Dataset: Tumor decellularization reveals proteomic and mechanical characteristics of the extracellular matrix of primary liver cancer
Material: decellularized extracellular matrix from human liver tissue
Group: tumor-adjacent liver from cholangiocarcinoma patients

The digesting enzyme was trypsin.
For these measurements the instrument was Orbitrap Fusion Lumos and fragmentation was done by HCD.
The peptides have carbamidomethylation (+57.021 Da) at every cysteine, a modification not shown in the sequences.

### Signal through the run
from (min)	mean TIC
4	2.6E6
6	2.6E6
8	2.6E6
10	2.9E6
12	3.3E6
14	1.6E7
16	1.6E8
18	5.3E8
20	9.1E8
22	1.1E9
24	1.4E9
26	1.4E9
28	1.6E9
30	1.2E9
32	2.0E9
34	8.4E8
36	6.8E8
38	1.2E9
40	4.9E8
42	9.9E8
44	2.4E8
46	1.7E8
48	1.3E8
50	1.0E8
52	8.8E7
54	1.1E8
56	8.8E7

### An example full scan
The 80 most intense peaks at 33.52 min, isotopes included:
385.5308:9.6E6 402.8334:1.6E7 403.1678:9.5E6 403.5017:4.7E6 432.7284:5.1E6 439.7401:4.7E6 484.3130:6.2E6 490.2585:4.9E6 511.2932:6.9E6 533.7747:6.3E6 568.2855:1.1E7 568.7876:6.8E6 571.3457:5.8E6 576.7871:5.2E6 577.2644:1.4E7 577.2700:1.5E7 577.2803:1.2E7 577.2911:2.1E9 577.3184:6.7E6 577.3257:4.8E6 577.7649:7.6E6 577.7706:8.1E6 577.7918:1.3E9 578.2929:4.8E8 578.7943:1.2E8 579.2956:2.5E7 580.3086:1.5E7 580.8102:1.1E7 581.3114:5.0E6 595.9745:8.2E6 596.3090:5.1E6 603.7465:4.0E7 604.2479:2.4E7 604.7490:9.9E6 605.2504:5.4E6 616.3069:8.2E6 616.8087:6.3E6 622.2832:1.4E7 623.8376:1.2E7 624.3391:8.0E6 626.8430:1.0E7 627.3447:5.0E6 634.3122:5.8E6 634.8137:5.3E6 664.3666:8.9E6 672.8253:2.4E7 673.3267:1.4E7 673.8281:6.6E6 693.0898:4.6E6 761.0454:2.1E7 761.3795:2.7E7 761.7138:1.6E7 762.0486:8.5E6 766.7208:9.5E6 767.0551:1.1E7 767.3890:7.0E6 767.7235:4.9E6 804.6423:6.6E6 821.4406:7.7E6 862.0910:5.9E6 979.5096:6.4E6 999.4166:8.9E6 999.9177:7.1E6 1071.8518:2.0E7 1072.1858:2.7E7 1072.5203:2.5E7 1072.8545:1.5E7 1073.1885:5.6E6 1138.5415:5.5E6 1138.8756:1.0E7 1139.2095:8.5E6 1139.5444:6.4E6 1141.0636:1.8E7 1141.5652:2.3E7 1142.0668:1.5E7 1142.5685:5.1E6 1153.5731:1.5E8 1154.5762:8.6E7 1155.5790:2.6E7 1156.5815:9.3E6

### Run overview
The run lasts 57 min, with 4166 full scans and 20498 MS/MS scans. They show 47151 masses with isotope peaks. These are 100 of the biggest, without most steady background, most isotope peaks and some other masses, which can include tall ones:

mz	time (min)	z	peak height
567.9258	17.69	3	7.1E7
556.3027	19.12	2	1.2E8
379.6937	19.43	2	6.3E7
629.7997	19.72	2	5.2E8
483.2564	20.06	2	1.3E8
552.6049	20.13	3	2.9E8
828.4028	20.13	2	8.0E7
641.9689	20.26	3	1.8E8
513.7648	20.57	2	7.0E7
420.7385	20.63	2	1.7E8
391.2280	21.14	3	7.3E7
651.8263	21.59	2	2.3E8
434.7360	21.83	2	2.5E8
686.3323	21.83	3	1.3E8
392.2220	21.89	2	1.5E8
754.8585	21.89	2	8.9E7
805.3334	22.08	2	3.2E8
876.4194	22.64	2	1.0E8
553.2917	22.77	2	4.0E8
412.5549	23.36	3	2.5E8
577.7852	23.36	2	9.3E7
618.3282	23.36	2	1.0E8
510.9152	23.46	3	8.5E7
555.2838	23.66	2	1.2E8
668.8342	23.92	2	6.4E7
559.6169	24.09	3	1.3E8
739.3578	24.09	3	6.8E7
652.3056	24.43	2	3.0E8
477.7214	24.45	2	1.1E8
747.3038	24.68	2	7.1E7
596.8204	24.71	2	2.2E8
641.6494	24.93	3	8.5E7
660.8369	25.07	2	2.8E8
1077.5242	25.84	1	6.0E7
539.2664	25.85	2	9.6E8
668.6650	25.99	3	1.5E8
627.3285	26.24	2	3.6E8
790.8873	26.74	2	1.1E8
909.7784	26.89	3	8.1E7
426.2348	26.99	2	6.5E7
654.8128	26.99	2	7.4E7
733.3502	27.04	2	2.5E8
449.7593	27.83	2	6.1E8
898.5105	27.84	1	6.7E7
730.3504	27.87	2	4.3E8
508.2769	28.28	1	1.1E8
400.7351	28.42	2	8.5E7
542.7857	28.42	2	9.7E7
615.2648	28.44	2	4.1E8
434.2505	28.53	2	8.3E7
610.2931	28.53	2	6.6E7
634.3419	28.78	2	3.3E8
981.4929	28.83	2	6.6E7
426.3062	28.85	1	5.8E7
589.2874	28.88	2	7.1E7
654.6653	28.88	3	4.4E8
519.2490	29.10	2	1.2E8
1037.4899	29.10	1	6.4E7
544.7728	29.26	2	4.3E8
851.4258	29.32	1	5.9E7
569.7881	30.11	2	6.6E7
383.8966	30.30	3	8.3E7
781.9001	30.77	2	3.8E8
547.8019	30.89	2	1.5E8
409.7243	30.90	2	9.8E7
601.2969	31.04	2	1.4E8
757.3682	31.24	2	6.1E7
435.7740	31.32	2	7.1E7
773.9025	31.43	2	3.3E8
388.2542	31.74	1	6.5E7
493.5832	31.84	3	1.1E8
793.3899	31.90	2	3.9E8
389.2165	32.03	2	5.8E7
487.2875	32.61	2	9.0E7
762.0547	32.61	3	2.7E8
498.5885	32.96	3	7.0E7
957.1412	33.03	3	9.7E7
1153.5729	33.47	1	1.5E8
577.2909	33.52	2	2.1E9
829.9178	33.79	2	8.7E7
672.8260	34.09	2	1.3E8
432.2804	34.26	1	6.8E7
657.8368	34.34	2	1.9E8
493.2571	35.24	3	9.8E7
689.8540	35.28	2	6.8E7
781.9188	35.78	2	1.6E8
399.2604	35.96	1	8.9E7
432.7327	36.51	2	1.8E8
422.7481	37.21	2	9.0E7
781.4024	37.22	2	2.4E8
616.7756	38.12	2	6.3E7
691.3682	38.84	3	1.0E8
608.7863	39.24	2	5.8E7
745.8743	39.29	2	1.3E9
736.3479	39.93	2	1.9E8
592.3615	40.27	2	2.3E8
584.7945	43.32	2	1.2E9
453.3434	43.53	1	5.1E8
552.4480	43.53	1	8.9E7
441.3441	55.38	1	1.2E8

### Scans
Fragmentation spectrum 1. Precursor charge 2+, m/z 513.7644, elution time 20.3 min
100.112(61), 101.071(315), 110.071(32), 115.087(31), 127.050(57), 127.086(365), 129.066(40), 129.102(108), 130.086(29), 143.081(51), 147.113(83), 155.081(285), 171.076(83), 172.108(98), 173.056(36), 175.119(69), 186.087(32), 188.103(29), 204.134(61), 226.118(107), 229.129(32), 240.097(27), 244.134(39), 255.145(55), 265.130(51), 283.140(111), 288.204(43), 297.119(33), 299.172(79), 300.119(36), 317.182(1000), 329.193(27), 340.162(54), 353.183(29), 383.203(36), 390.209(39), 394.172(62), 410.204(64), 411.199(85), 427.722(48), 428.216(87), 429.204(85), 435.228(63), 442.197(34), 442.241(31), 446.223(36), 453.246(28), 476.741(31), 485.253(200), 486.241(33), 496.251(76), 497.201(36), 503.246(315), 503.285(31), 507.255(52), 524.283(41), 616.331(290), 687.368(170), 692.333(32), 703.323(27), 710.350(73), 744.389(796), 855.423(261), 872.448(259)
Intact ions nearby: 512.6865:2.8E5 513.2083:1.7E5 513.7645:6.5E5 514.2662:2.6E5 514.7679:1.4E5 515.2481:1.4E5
Putative IDs:
#1 GPQGALGEP(ox)GK, probability 90%
From: Collagen alpha-2(VI) chain (COL6A2, P12110)
Interpreted peaks: 317.18: y3, 744.39: y8, 127.09: a2, 503.25: y5, 101.07: imm. Q, 616.33: y6, 155.08: b2, 855.42: y9-NH3, 872.45: y9, 485.25: y10++, 687.37: y7, 283.14: b3, 129.10: y1-H2O, 226.12: int(PQ), 428.22: y4-H2O, 411.20: b5, 147.11: y1, 171.08: int(P(ox)G), 299.17: y3-H2O, 710.35: b8, 394.17: b5-NH3, 204.13: y2, 255.15: a3, 340.16: b4, 507.26: b6-NH3, 143.08: int(P(ox)G-CO), 265.13: b3-H2O, 427.72: y9-H2O++, 524.28: b6, 129.07: int(GA), 446.22: y4, 383.20: a5, 300.12: int(GEP(ox)), 186.09: int(QG), 692.33: b8-H2O, 476.74: y10-NH3++, 130.09: y1-NH3

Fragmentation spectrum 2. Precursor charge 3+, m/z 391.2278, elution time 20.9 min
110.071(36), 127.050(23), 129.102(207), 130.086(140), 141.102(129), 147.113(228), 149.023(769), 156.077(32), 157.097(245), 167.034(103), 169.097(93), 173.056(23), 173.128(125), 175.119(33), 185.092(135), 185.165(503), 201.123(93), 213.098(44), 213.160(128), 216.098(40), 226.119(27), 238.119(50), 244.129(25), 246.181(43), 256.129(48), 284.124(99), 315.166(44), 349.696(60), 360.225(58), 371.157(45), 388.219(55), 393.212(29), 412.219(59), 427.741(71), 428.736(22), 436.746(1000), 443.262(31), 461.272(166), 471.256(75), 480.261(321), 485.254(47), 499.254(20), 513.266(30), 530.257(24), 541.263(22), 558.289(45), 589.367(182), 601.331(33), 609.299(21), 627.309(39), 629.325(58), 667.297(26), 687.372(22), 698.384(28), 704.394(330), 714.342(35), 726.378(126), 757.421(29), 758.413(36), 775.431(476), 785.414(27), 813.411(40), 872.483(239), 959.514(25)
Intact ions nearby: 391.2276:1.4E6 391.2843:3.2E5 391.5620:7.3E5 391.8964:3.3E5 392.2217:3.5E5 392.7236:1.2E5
Putative IDs:
#1 VLSPADKTNVK, probability 99%
From: Hemoglobin subunit alpha (HBA1, P69905) (or a close relative)
Interpreted peaks: 436.75: y8++, 185.17: a2, 775.43: y7, 704.39: y6, 480.26: y9++, 157.10: int(SP-CO), 872.48: y8, 147.11: y1, 129.10: y1-H2O, 589.37: y5, 461.27: y4, 130.09: y1-NH3, 185.09: int(SP), 141.10: int(PA-CO), 213.16: b2, 173.13: int(LS-CO), 284.12: int(PAD), 201.12: int(LS), 169.10: int(PA), 471.26: y9-H2O++, 427.74: y8-H2O++, 412.22: int(PADK), 360.23: y3, 388.22: y7++, 238.12: int(SPA-H2O), 256.13: int(SPA), 371.16: int(SPAD), 315.17: int(ADK), 246.18: y2, 216.10: int(TN), 627.31: int(PADKTN), 443.26: y4-H2O, 513.27: int(PADKT), 757.42: y7-H2O, 959.51: y9, 244.13: int(DK), 687.37: y6-NH3

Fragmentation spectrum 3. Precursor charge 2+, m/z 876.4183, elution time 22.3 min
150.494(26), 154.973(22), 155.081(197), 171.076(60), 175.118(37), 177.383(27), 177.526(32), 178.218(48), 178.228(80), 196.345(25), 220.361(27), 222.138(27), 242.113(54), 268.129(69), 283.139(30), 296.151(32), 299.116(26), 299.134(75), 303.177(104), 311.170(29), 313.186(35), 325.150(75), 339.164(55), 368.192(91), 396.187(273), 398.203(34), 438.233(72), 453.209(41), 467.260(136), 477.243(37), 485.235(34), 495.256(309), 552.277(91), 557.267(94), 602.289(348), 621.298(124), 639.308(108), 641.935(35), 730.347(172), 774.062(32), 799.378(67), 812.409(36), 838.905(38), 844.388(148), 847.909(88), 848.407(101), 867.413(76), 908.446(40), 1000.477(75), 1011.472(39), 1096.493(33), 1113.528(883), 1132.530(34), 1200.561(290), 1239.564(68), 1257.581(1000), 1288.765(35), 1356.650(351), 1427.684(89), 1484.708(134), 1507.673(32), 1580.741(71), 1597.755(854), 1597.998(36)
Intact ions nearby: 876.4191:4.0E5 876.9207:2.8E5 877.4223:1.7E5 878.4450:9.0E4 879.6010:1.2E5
Putative IDs:
#1 GPP(ox)GAVGSP(ox)GVNGAP(ox)GEAGR, probability 75%
From: Collagen alpha-2(I) chain (COL1A2, P08123), if the peptide is right
Interpreted peaks: 1257.58: y14, 1113.53: y12, 1597.76: y18, 1356.65: y15, 602.29: y6, 495.26: b6, 1200.56: y13, 396.19: b5, 155.08: b2, 730.35: y8, 844.39: y9, 467.26: a6, 1484.71: y17, 621.30: b8-H2O, 639.31: b8, 303.18: y3, 848.41: y19++ isotope, 557.27: y12++, 552.28: b7, 368.19: a5, 1427.68: y16, 847.91: y19++, 867.41: p-H2O++, 299.13: int(GAP(ox)G), 325.15: b4, 1000.48: y11, 438.23: int(PP(ox)GAV), 1580.74: y18-NH3, 268.13: b3, 1239.56: y14-H2O, 799.38: y18++, 171.08: int(P(ox)G), 339.16: int(PP(ox)GA), 242.11: int(P(ox)GA), 908.45: b11, 838.91: y19-H2O++, 477.24: b6-H2O, 175.12: y1, 485.24: int(P(ox)GAVGS), 398.20: int(P(ox)GAVG), 1132.53: b14-H2O, 1096.49: y12-NH3

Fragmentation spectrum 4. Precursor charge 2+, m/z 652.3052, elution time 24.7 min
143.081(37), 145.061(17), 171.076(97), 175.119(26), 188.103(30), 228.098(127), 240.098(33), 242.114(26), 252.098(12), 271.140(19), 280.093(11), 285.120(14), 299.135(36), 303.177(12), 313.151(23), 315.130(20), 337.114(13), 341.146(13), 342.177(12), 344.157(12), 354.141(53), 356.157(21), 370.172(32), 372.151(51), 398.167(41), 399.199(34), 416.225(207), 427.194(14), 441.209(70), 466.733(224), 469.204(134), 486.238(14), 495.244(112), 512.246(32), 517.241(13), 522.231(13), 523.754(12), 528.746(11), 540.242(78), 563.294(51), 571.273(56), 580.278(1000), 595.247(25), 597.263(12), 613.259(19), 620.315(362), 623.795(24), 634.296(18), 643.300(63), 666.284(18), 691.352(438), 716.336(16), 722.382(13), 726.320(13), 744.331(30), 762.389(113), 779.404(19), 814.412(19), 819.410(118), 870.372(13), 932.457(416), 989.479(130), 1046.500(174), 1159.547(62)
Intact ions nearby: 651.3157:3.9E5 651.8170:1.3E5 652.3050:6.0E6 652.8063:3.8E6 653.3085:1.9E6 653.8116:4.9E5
Putative IDs:
#1 GSP(ox)GGP(ox)GAAGFP(ox)GAR, probability 75%
From: Collagen alpha-1(III) chain (COL3A1, P02461), if the peptide is right
Interpreted peaks: 580.28: y13++, 691.35: y7, 932.46: y10, 620.32: y6, 466.73: y10++, 416.23: y4, 1046.50: y12, 469.20: int(P(ox)GGP(ox)GA), 989.48: y11, 228.10: int(P(ox)GG), 819.41: y9, 762.39: y8, 495.24: y11++, 171.08: int(P(ox)G), 643.30: p-H2O++, 1159.55: y13, 354.14: b5-H2O, 372.15: b5, 563.29: y5, 398.17: int(P(ox)GGP(ox)G), 143.08: int(AA), 299.14: int(GP(ox)GA), 399.20: y4-NH3, 240.10: b3-H2O, 370.17: int(P(ox)GAAG), 242.11: int(P(ox)GA), 175.12: y1, 595.25: b8-H2O, 623.80: y14++, 313.15: int(P(ox)GAA), 315.13: b4, 613.26: b8, 666.28: b9-H2O, 145.06: b2, 285.12: int(GGP(ox)G), 870.37: b11-H2O, 517.24: int(P(ox)GAAGF), 341.15: int(P(ox)GGP(ox)), 523.75: y12++, 344.16: a5, 303.18: y3

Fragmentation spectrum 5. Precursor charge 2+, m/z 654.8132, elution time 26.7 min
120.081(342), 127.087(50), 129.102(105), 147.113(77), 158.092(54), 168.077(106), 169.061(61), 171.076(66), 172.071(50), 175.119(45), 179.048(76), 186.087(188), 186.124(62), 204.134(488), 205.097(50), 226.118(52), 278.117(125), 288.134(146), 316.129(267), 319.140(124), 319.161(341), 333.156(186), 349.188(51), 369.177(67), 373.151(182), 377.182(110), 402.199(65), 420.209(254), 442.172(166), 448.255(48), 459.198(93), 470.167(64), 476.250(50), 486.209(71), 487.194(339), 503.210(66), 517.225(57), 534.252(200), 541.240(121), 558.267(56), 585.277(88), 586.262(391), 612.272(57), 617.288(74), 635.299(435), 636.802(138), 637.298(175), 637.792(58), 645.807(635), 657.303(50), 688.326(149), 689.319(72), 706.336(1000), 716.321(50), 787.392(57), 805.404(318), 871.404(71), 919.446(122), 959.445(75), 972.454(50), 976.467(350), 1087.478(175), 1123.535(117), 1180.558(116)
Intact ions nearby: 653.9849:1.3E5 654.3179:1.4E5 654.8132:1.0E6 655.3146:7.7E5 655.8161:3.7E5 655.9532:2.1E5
Putative IDs:
#1 QGFGNVATNTDGK, probability 99%
From: Fibrinogen beta chain (FGB, P02675)
Interpreted peaks: 706.34: y7, 645.81: p-H2O++, 204.13: y2, 635.30: y6, 586.26: b6-NH3, 976.47: y10, 120.08: imm. F, 319.16: y3, 487.19: b5-NH3, 805.40: y8, 316.13: b3-NH3, 420.21: y4, 534.25: y5, 186.09: b2, 333.16: b3, 373.15: b4-NH3, 1087.48: b11-H2O, 688.33: y7-H2O, 319.14: int(FGN), 919.45: y9, 1123.54: y11, 1180.56: y12, 168.08: b2-H2O, 129.10: y1-H2O, 585.28: b6-H2O, 147.11: y1, 959.45: y10-NH3, 617.29: y6-H2O, 486.21: b5-H2O, 871.40: b9-H2O, 402.20: y4-H2O, 186.12: y2-H2O, 169.06: b2-NH3, 787.39: y8-H2O, 517.23: y5-NH3, 158.09: a2, 972.45: b10-H2O, 657.30: b7-NH3, 172.07: int(GN), 205.10: int(GF)

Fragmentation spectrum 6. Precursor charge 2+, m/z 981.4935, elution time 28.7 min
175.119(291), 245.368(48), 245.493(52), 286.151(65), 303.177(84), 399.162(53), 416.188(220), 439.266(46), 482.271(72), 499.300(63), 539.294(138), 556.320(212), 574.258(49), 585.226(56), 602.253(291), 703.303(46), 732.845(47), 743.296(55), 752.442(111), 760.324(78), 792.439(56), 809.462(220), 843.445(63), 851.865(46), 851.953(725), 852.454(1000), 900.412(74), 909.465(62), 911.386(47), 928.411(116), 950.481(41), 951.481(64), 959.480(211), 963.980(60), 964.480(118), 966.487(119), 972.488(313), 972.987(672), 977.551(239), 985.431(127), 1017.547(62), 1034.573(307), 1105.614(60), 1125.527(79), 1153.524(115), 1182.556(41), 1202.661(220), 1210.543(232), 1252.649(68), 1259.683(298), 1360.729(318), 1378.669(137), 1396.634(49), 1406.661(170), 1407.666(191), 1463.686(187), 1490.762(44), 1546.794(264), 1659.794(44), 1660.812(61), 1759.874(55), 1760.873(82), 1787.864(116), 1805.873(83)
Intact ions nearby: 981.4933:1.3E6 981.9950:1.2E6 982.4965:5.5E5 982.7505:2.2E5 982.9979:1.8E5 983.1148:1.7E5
Putative IDs:
#1 SGDRGETGPAGPAGPVGPVGAR, probability 99%
From: Collagen alpha-1(I) chain (COL1A1, P02452)
Interpreted peaks: 852.45: y19++ isotope, 851.95: y19++, 972.99: p-NH3++, 1360.73: y16, 972.49: p-H2O++, 1034.57: y12, 1259.68: y15, 175.12: y1, 602.25: b6, 1546.79: y18, 977.55: y11, 1210.54: b14, 809.46: y9, 1202.66: y14, 416.19: b4, 556.32: y6, 1407.67: b16 isotope, 1463.69: b17, 1406.66: b16, 539.29: y6-NH3, 1378.67: a16, 985.43: b11, 1787.86: b21, 928.41: b10, 1153.52: b13, 752.44: y8, 303.18: y3, 1760.87: a21 isotope, 1125.53: a13, 760.32: b8, 900.41: a10, 482.27: y5-NH3, 286.15: y3-NH3, 499.30: y5, 843.45: y19-NH3++, 909.47: y20++, 1017.55: y12-NH3, 1105.61: y13, 792.44: y9-NH3, 585.23: b6-NH3, 743.30: b8-NH3, 1759.87: a21, 399.16: b4-NH3, 574.26: a6, 911.39: b10-NH3, 703.30: b7, 1659.79: b19, 1182.56: a14

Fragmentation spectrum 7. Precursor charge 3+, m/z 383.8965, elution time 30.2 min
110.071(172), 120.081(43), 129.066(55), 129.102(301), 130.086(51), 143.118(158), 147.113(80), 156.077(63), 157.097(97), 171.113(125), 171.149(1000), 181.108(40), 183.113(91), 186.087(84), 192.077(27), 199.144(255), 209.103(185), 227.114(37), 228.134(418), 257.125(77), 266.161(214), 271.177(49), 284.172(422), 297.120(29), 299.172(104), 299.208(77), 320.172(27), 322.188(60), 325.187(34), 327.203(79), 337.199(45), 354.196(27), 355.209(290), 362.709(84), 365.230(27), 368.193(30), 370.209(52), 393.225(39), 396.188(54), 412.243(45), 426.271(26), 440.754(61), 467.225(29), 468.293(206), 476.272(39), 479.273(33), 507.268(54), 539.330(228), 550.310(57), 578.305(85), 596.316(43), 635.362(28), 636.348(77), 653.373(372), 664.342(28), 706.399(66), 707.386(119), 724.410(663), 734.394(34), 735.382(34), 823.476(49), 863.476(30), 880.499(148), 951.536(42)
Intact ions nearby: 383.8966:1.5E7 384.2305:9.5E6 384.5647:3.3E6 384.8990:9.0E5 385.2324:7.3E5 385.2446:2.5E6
Putative IDs:
#1 VVAGVANALAHK, probability 99%
From: Hemoglobin subunit beta (HBB, P68871) (or a close relative)
Interpreted peaks: 171.15: a2, 724.41: y7, 284.17: y2, 228.13: int(VAG), 653.37: y6, 129.10: y1-H2O, 355.21: y3, 199.14: b2, 539.33: y5, 266.16: y2-H2O, 468.29: y4, 209.10: int(AH), 110.07: imm. H, 143.12: int(VA-CO), 880.50: y9, 171.11: int(VA), 707.39: y7-NH3, 299.17: int(NAL), 157.10: int(GV), 186.09: int(AN), 362.71: y7++, 147.11: y1, 327.20: b4, 636.35: y6-NH3, 257.13: int(ANA), 299.21: a4, 440.75: y9++, 322.19: int(LAH), 129.07: int(AG), 370.21: int(ANAL), 130.09: y1-NH3, 823.48: y8, 337.20: y3-H2O, 412.24: y8++, 951.54: y10, 181.11: int(AH-CO), 476.27: y10++, 393.23: int(ALAH), 863.48: y9-NH3, 354.20: y7-NH3++, 426.27: b5

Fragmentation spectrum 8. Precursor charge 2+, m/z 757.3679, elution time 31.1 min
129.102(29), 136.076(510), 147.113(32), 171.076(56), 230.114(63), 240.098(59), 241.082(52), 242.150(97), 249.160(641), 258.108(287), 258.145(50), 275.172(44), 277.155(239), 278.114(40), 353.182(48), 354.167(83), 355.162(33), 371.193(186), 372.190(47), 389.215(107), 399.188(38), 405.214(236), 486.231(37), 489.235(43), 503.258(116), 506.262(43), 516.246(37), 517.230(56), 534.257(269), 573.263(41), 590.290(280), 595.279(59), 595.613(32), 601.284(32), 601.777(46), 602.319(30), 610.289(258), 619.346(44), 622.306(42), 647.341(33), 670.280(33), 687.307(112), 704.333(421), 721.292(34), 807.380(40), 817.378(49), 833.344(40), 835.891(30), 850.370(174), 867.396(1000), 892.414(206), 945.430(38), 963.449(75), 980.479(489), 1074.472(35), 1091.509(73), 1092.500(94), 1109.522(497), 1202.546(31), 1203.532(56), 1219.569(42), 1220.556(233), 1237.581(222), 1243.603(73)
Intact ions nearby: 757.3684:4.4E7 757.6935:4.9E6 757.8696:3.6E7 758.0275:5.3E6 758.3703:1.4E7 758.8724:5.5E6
Putative IDs:
#1 YLQEIYNSNNQK, probability 99%
From: Fibrinogen gamma chain (FGG, P02679)
Interpreted peaks: 867.40: y7, 249.16: a2, 136.08: imm. Y, 1109.52: y9, 980.48: y8, 704.33: y6, 258.11: int(QE), 590.29: y5, 534.26: b4, 610.29: y10-H2O++, 277.16: b2, 405.21: b3, 1220.56: y10-NH3, 1237.58: y10, 371.19: int(LQE), 850.37: y7-NH3, 503.26: y4, 687.31: y6-NH3, 389.22: y3, 242.15: int(LQ), 1092.50: y9-NH3, 963.45: y8-NH3, 1091.51: y9-H2O, 230.11: int(QE-CO), 240.10: int(QE-H2O), 517.23: b4-NH3, 258.15: y2-NH3, 353.18: int(LQE-H2O), 372.19: y3-NH3, 275.17: y2, 619.35: a5, 506.26: a4, 1219.57: y10-H2O, 573.26: y5-NH3, 278.11: int(YN), 516.25: b4-H2O, 486.23: y4-NH3, 647.34: b5, 147.11: y1, 129.10: y1-H2O

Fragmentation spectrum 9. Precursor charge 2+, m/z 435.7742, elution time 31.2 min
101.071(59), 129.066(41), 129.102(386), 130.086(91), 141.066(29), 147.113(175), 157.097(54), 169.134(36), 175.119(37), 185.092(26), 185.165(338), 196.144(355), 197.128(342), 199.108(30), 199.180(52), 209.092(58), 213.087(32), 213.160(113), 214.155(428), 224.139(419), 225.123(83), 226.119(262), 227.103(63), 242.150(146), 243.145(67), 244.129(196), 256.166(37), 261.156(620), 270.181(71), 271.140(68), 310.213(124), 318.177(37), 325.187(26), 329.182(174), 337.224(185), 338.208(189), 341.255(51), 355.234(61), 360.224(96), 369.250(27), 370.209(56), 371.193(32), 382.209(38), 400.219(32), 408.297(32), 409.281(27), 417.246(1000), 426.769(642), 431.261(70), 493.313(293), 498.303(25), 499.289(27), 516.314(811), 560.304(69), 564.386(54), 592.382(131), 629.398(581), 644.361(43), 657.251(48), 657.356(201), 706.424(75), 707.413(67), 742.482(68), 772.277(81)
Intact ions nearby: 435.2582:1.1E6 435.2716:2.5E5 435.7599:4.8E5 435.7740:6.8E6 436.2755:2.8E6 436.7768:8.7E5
Putative IDs:
#1 QLIVGVNK, probability 95%
#2 QILVGVNK, probability 5%
The sequence fits with Ile and with Leu.
From: Elongation factor 1-alpha 1 (EEF1A1, P68104) (or a close relative)
Interpreted peaks, taking the likeliest candidate: 417.25: y4, 516.31: y5, 426.77: p-H2O++, 261.16: y2, 629.40: y6, 214.16: a2, 224.14: b2-H2O, 129.10: y1-H2O, 185.17: int(IV-CO), 493.31: b5-H2O, 244.13: y2-NH3, 338.21: b3-NH3, 337.22: b3-H2O, 147.11: y1, 242.15: b2, 592.38: b6-H2O, 213.16: int(IV), 360.22: y3, 130.09: y1-NH3, 225.12: b2-NH3, 706.42: b7-H2O, 270.18: int(IVG), 742.48: y7, 271.14: int(GVN), 707.41: b7-NH3, 243.15: y2-H2O, 355.23: b3, 101.07: a1, 370.21: int(VGVN), 157.10: int(VG), 256.17: int(VGV), 400.22: y4-NH3, 369.25: int(IVGV), 499.29: y5-NH3

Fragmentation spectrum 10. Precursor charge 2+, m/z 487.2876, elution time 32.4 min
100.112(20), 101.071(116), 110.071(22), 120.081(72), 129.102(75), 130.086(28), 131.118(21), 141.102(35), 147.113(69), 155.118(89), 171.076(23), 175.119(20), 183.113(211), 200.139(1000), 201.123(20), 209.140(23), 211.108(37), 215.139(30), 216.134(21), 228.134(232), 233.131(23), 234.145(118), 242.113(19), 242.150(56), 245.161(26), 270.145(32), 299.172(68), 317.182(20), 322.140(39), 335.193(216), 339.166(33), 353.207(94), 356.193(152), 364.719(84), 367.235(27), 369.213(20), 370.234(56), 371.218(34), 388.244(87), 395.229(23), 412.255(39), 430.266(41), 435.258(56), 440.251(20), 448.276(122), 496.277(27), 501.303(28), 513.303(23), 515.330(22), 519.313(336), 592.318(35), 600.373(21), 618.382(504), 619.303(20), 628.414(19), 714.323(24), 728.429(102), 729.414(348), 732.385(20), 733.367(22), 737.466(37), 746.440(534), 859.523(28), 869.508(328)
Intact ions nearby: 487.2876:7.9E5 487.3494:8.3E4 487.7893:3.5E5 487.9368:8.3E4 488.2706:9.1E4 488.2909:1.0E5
Putative IDs:
#1 NLQVALTSK, probability 99%
From: Collagen alpha-3(VI) chain (COL6A3, P12111)
Interpreted peaks: 200.14: a2, 746.44: y7, 618.38: y6, 729.41: y7-NH3, 519.31: y5, 228.13: b2, 335.19: y3, 356.19: b3, 448.28: y4, 234.15: y2, 101.07: imm. Q, 728.43: y7-H2O, 364.72: y7-H2O++, 129.10: y1-H2O, 147.11: y1, 299.17: int(QVA), 242.15: int(LQ), 430.27: y8++, 412.26: int(LQVA), 211.11: b2-NH3, 339.17: b3-NH3, 215.14: int(LT), 501.30: y5-H2O, 130.09: y1-NH3, 859.52: y8, 600.37: y6-H2O, 216.13: y2-H2O, 317.18: y3-H2O

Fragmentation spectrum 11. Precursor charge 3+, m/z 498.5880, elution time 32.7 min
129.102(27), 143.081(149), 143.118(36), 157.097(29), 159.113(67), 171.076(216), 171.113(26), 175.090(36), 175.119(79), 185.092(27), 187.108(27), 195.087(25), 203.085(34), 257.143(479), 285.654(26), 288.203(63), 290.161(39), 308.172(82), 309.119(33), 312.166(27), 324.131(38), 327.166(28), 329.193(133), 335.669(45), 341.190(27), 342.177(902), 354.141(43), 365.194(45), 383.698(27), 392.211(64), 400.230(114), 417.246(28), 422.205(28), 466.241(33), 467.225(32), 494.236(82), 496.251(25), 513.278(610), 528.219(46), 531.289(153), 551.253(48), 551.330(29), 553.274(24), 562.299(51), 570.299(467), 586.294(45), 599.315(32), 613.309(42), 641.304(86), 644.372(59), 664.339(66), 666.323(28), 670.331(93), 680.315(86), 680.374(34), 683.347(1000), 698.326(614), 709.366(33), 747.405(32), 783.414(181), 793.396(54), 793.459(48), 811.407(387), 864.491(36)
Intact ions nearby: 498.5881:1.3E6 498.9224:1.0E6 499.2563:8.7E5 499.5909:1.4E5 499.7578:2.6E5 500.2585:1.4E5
Putative IDs:
#1 QGGPLMVIVEYCK, probability 55%
From: Vascular endothelial growth factor receptor 1 (FLT1, P17948), if the peptide is right
Interpreted peaks: 683.35: b7, 698.33: y5, 811.41: y6, 680.32: y5-H2O, 793.40: y6-H2O, 666.32: b7-NH3, 129.10: y1-H2O

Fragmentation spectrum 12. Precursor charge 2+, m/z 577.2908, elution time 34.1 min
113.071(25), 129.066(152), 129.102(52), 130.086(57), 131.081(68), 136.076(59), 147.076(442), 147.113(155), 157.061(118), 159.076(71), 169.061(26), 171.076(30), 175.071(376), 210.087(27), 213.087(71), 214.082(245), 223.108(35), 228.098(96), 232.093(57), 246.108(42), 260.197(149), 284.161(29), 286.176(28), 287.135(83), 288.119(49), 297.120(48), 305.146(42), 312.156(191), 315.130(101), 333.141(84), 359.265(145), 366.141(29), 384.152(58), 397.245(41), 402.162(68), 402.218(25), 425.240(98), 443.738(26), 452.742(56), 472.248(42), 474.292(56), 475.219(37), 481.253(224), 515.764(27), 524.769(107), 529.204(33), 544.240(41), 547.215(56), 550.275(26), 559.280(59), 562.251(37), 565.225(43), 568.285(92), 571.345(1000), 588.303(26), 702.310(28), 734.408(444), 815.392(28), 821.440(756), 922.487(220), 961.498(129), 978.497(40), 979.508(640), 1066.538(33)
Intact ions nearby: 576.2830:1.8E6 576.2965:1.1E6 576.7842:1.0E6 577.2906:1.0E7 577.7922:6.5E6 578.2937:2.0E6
Putative IDs:
#1 SSGTSYPDVLK, probability 99%
From: Serine protease 1 (PRSS1, P00760, Bos taurus), a common contaminant
Interpreted peaks: 571.35: y5, 821.44: y7, 979.51: y9, 734.41: y6, 147.08: a2, 175.07: b2, 214.08: b3-H2O, 481.25: y9-H2O++, 922.49: y8, 312.16: int(PDV), 147.11: y1, 260.20: y2, 359.27: y3, 961.50: y9-H2O, 157.06: b2-H2O, 524.77: y10-H2O++, 315.13: b4-H2O, 425.24: int(PDVL), 228.10: int(SGT-H2O), 568.29: p-H2O++, 333.14: b4, 213.09: int(PD), 159.08: int(GT), 402.16: b5-H2O, 131.08: int(GT-CO), 136.08: imm. Y, 232.09: b3, 130.09: y1-NH3, 452.74: y8-H2O++, 474.29: y4, 129.10: y1-H2O, 565.23: b6-H2O, 305.15: a4, 246.11: int(SGT), 475.22: int(YPDV), 1066.54: y10, 286.18: y5++, 402.22: y7-H2O++

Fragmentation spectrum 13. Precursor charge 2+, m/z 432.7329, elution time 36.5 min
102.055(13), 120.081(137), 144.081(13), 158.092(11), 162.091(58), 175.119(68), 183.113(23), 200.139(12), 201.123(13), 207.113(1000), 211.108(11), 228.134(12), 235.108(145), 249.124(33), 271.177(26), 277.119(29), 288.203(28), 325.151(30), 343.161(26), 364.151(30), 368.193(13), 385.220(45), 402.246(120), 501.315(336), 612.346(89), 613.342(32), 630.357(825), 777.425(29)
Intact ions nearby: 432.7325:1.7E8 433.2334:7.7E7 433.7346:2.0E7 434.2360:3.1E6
Putative IDs:
#1 SFEVNLR, probability 99%
From: L-xylulose reductase (DCXR, Q7Z4W1)
Interpreted peaks: 207.11: a2, 630.36: y5, 501.32: y4, 235.11: b2, 120.08: imm. F, 402.25: y3, 612.35: y5-H2O, 175.12: y1, 385.22: y3-NH3, 249.12: int(FE-CO), 364.15: b3, 325.15: int(EVN-H2O), 277.12: int(FE), 777.43: y6, 288.20: y2, 271.18: y2-NH3, 343.16: int(EVN), 102.06: imm. E, 228.13: int(NL), 200.14: int(NL-CO), 158.09: y1-NH3

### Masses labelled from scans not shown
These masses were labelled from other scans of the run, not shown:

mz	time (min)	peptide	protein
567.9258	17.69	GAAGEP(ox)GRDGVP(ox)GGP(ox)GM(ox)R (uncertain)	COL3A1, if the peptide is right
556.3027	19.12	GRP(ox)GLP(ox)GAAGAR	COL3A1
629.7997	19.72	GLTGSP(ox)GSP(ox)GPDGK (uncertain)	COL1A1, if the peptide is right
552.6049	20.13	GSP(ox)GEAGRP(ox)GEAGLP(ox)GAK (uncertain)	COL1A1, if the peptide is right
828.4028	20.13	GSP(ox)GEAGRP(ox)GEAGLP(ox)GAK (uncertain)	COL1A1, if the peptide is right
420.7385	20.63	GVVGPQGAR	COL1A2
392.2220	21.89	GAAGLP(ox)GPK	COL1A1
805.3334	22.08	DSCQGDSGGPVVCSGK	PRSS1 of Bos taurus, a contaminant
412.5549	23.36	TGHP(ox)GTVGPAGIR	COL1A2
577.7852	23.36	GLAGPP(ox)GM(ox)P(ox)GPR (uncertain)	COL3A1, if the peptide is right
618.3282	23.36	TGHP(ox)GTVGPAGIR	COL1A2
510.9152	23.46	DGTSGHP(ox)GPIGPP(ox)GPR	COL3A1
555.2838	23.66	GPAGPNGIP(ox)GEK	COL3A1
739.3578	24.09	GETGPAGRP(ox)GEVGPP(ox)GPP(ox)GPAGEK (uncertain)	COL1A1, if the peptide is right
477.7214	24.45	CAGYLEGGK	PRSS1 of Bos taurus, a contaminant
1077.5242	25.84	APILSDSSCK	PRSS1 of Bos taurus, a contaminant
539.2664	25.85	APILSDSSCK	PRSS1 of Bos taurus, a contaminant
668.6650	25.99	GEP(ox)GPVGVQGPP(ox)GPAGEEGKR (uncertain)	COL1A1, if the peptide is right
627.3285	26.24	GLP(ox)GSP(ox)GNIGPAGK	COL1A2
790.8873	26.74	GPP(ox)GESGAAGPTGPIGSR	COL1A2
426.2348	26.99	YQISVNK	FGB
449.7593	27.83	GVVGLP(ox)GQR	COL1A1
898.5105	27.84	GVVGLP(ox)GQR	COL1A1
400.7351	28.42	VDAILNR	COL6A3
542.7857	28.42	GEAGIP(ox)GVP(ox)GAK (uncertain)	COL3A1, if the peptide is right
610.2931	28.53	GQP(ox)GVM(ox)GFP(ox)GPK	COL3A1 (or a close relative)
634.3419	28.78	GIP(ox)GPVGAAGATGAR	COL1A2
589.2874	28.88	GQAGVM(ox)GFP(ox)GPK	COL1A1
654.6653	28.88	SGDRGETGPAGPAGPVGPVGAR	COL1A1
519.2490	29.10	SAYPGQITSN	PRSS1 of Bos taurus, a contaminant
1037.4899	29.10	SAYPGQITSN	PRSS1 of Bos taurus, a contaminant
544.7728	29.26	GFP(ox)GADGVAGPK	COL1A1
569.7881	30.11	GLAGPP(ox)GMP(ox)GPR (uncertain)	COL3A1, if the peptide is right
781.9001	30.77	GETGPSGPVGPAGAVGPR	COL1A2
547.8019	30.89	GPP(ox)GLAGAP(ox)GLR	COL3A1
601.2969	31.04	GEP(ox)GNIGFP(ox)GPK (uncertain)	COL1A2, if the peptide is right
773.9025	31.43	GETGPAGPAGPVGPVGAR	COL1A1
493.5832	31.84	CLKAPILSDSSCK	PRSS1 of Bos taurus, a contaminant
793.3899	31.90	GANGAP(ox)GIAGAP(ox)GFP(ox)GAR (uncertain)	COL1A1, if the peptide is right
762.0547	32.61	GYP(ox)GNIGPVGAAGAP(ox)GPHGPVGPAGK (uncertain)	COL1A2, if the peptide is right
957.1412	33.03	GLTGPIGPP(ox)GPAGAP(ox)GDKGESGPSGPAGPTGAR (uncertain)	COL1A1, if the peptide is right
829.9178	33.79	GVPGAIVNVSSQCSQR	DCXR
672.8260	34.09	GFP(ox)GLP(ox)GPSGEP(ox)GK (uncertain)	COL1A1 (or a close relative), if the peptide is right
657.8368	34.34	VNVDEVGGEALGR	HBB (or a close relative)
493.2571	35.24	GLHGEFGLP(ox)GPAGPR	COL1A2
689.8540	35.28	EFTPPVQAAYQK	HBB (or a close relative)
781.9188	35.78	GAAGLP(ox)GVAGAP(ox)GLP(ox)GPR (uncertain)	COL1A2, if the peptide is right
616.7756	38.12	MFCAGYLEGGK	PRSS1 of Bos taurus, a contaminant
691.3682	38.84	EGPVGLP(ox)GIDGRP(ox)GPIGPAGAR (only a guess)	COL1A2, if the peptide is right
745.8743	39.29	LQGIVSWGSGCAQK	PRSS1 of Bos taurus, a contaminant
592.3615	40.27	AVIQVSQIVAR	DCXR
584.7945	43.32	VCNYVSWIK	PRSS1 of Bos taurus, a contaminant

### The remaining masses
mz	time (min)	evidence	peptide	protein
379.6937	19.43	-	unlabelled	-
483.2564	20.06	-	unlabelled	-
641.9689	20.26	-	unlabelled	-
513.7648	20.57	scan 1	GPQGALGEP(ox)GK	COL6A2
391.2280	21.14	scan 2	VLSPADKTNVK	HBA1 (or a close relative)
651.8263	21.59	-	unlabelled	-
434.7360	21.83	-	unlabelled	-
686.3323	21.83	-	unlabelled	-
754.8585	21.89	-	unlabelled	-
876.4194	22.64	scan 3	GPP(ox)GAVGSP(ox)GVNGAP(ox)GEAGR (uncertain)	COL1A2, if the peptide is right
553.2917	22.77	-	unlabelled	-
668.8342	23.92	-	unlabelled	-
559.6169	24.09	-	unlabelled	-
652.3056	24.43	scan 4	GSP(ox)GGP(ox)GAAGFP(ox)GAR (uncertain)	COL3A1, if the peptide is right
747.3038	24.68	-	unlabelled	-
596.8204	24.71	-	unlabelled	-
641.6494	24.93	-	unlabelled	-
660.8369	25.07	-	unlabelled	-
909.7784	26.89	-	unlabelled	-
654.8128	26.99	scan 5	QGFGNVATNTDGK	FGB
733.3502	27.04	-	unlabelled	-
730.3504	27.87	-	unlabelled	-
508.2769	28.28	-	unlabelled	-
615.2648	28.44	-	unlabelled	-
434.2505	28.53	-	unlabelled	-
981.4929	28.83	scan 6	SGDRGETGPAGPAGPVGPVGAR	COL1A1
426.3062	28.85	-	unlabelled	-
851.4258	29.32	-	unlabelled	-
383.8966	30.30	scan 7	VVAGVANALAHK	HBB (or a close relative)
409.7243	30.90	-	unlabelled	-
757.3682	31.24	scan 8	YLQEIYNSNNQK	FGG
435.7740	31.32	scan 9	QLIVGVNK	EEF1A1 (or a close relative)
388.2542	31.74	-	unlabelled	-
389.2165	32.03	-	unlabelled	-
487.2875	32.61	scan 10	NLQVALTSK	COL6A3
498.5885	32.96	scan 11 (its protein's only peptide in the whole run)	QGGPLMVIVEYCK (uncertain)	FLT1, if the peptide is right (rests on one peptide)
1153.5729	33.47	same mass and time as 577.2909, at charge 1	SSGTSYPDVLK	PRSS1 of Bos taurus, a contaminant
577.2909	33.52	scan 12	SSGTSYPDVLK	PRSS1 of Bos taurus, a contaminant
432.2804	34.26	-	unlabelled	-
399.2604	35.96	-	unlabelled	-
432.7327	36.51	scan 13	SFEVNLR	DCXR
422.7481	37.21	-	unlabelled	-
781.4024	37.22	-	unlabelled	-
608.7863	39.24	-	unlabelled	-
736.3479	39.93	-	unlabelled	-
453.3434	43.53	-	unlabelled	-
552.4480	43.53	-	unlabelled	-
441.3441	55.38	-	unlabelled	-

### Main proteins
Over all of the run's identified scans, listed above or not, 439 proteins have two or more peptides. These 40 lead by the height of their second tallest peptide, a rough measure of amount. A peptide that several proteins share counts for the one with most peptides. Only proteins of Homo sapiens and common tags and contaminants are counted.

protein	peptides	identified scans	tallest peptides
Serine protease 1 (PRSS1, P00760, Bos taurus), a common contaminant	67	181	2.1E9 1.3E9 1.2E9
Collagen alpha-1(I) chain (COL1A1, P02452)	63	220	6.1E8 5.2E8 4.4E8
Collagen alpha-2(I) chain (COL1A2, P08123)	55	159	3.8E8 3.6E8 3.3E8
L-xylulose reductase (DCXR, Q7Z4W1)	40	68	2.3E8 2.1E8 1.8E8
Collagen alpha-1(III) chain (COL3A1, P02461)	62	202	3.0E8 1.5E8 1.2E8
Collagen alpha-3(VI) chain (COL6A3, P12111)	146	194	9.0E7 8.5E7 3.9E7
Hemoglobin subunit beta (HBB, P68871)	24	48	1.9E8 8.3E7 6.8E7
Hemoglobin subunit alpha (HBA1, P69905)	18	33	8.2E7 7.3E7 2.7E7
Fibrinogen beta chain (FGB, P02675)	51	80	7.4E7 6.5E7 5.8E7
Collagen alpha-2(VI) chain (COL6A2, P12110)	52	69	7.0E7 5.7E7 5.5E7
Collagen alpha-1(VI) chain (COL6A1, P12109)	69	101	5.8E7 5.4E7 4.6E7
Elongation factor 1-alpha 1 (EEF1A1, P68104) (or a close relative)	35	49	7.1E7 4.4E7 4.2E7
Fibrinogen gamma chain (FGG, P02679)	42	79	6.1E7 3.9E7 3.5E7
Fibrinogen alpha chain (FGA, P02671)	41	61	1.0E8 3.6E7 3.0E7
Fibrillin-1 (FBN1, P35555)	67	91	4.6E7 2.5E7 2.2E7
Serum amyloid P-component (APCS, P02743)	17	21	3.9E7 2.3E7 2.1E7
Inhibin beta E chain (INHBE, P58166)	16	21	3.4E7 2.1E7 1.0E7
Vitronectin (VTN, P04004)	18	31	3.3E7 2.0E7 1.8E7
Collagen alpha-2(IV) chain (COL4A2, P08572)	17	24	2.7E7 2.0E7 1.9E7
Collagen alpha-1(IV) chain (COL4A1, P02462)	10	16	2.2E7 2.0E7 9.1E6
C-1-tetrahydrofolate synthase, cytoplasmic (MTHFD1, P11586)	55	67	2.2E7 1.5E7 1.4E7
All-trans-retinol dehydrogenase [NAD(+)] ADH4 (ADH4, P08319)	25	32	1.5E7 1.4E7 1.2E7
Galectin-4 (LGALS4, P56470)	16	21	1.8E7 1.4E7 9.4E6
Transforming growth factor-beta-induced protein ig-h3 (TGFBI, Q15582)	35	46	1.7E7 1.3E7 1.2E7
Protein-glutamine gamma-glutamyltransferase 2 (TGM2, P21980)	32	43	1.5E7 1.3E7 8.3E6
Complement C3 (C3, P01024)	26	37	1.3E7 1.3E7 8.7E6
Tubulin alpha-1B chain (TUBA1B, P68363) (or a close relative)	27	34	1.3E7 1.2E7 8.9E6
Collagen alpha-1(V) chain (COL5A1, P20908)	10	17	1.8E7 1.2E7 4.5E6
Chymotrypsinogen B (P00767, Bos taurus), a common contaminant	13	14	3.2E7 1.2E7 4.6E6
Poly(rC)-binding protein 1 (PCBP1, Q15365)	11	12	2.5E7 1.2E7 9.7E6
ADP/ATP translocase 2 (SLC25A5, P05141)	15	21	1.7E7 1.1E7 9.4E6
Collagen alpha-2(V) chain (COL5A2, P05997)	15	21	9.7E6 8.6E6 5.6E6
Elastin (ELN, P15502)	19	24	1.4E7 8.3E6 7.7E6
Albumin (ALB, P02769, Bos taurus), a common contaminant	33	41	9.7E6 7.8E6 6.4E6
Betaine--homocysteine S-methyltransferase 1 (BHMT, Q93088)	18	22	1.4E7 7.5E6 3.2E6
All-trans-retinol dehydrogenase [NAD(+)] ADH1B (ADH1B, P00325)	16	22	6.3E6 6.3E6 3.6E6
Heterogeneous nuclear ribonucleoprotein K (HNRNPK, P61978)	16	16	6.8E6 6.3E6 4.5E6
Galactokinase (GALK1, P51570)	11	11	8.0E6 6.3E6 4.3E6
Actin, cytoplasmic 2 (ACTG1, P63261) (or a close relative)	22	29	8.8E6 6.1E6 5.7E6
Basement membrane-specific heparan sulfate proteoglycan core protein (HSPG2, P98160)	71	78	7.5E6 5.8E6 3.6E6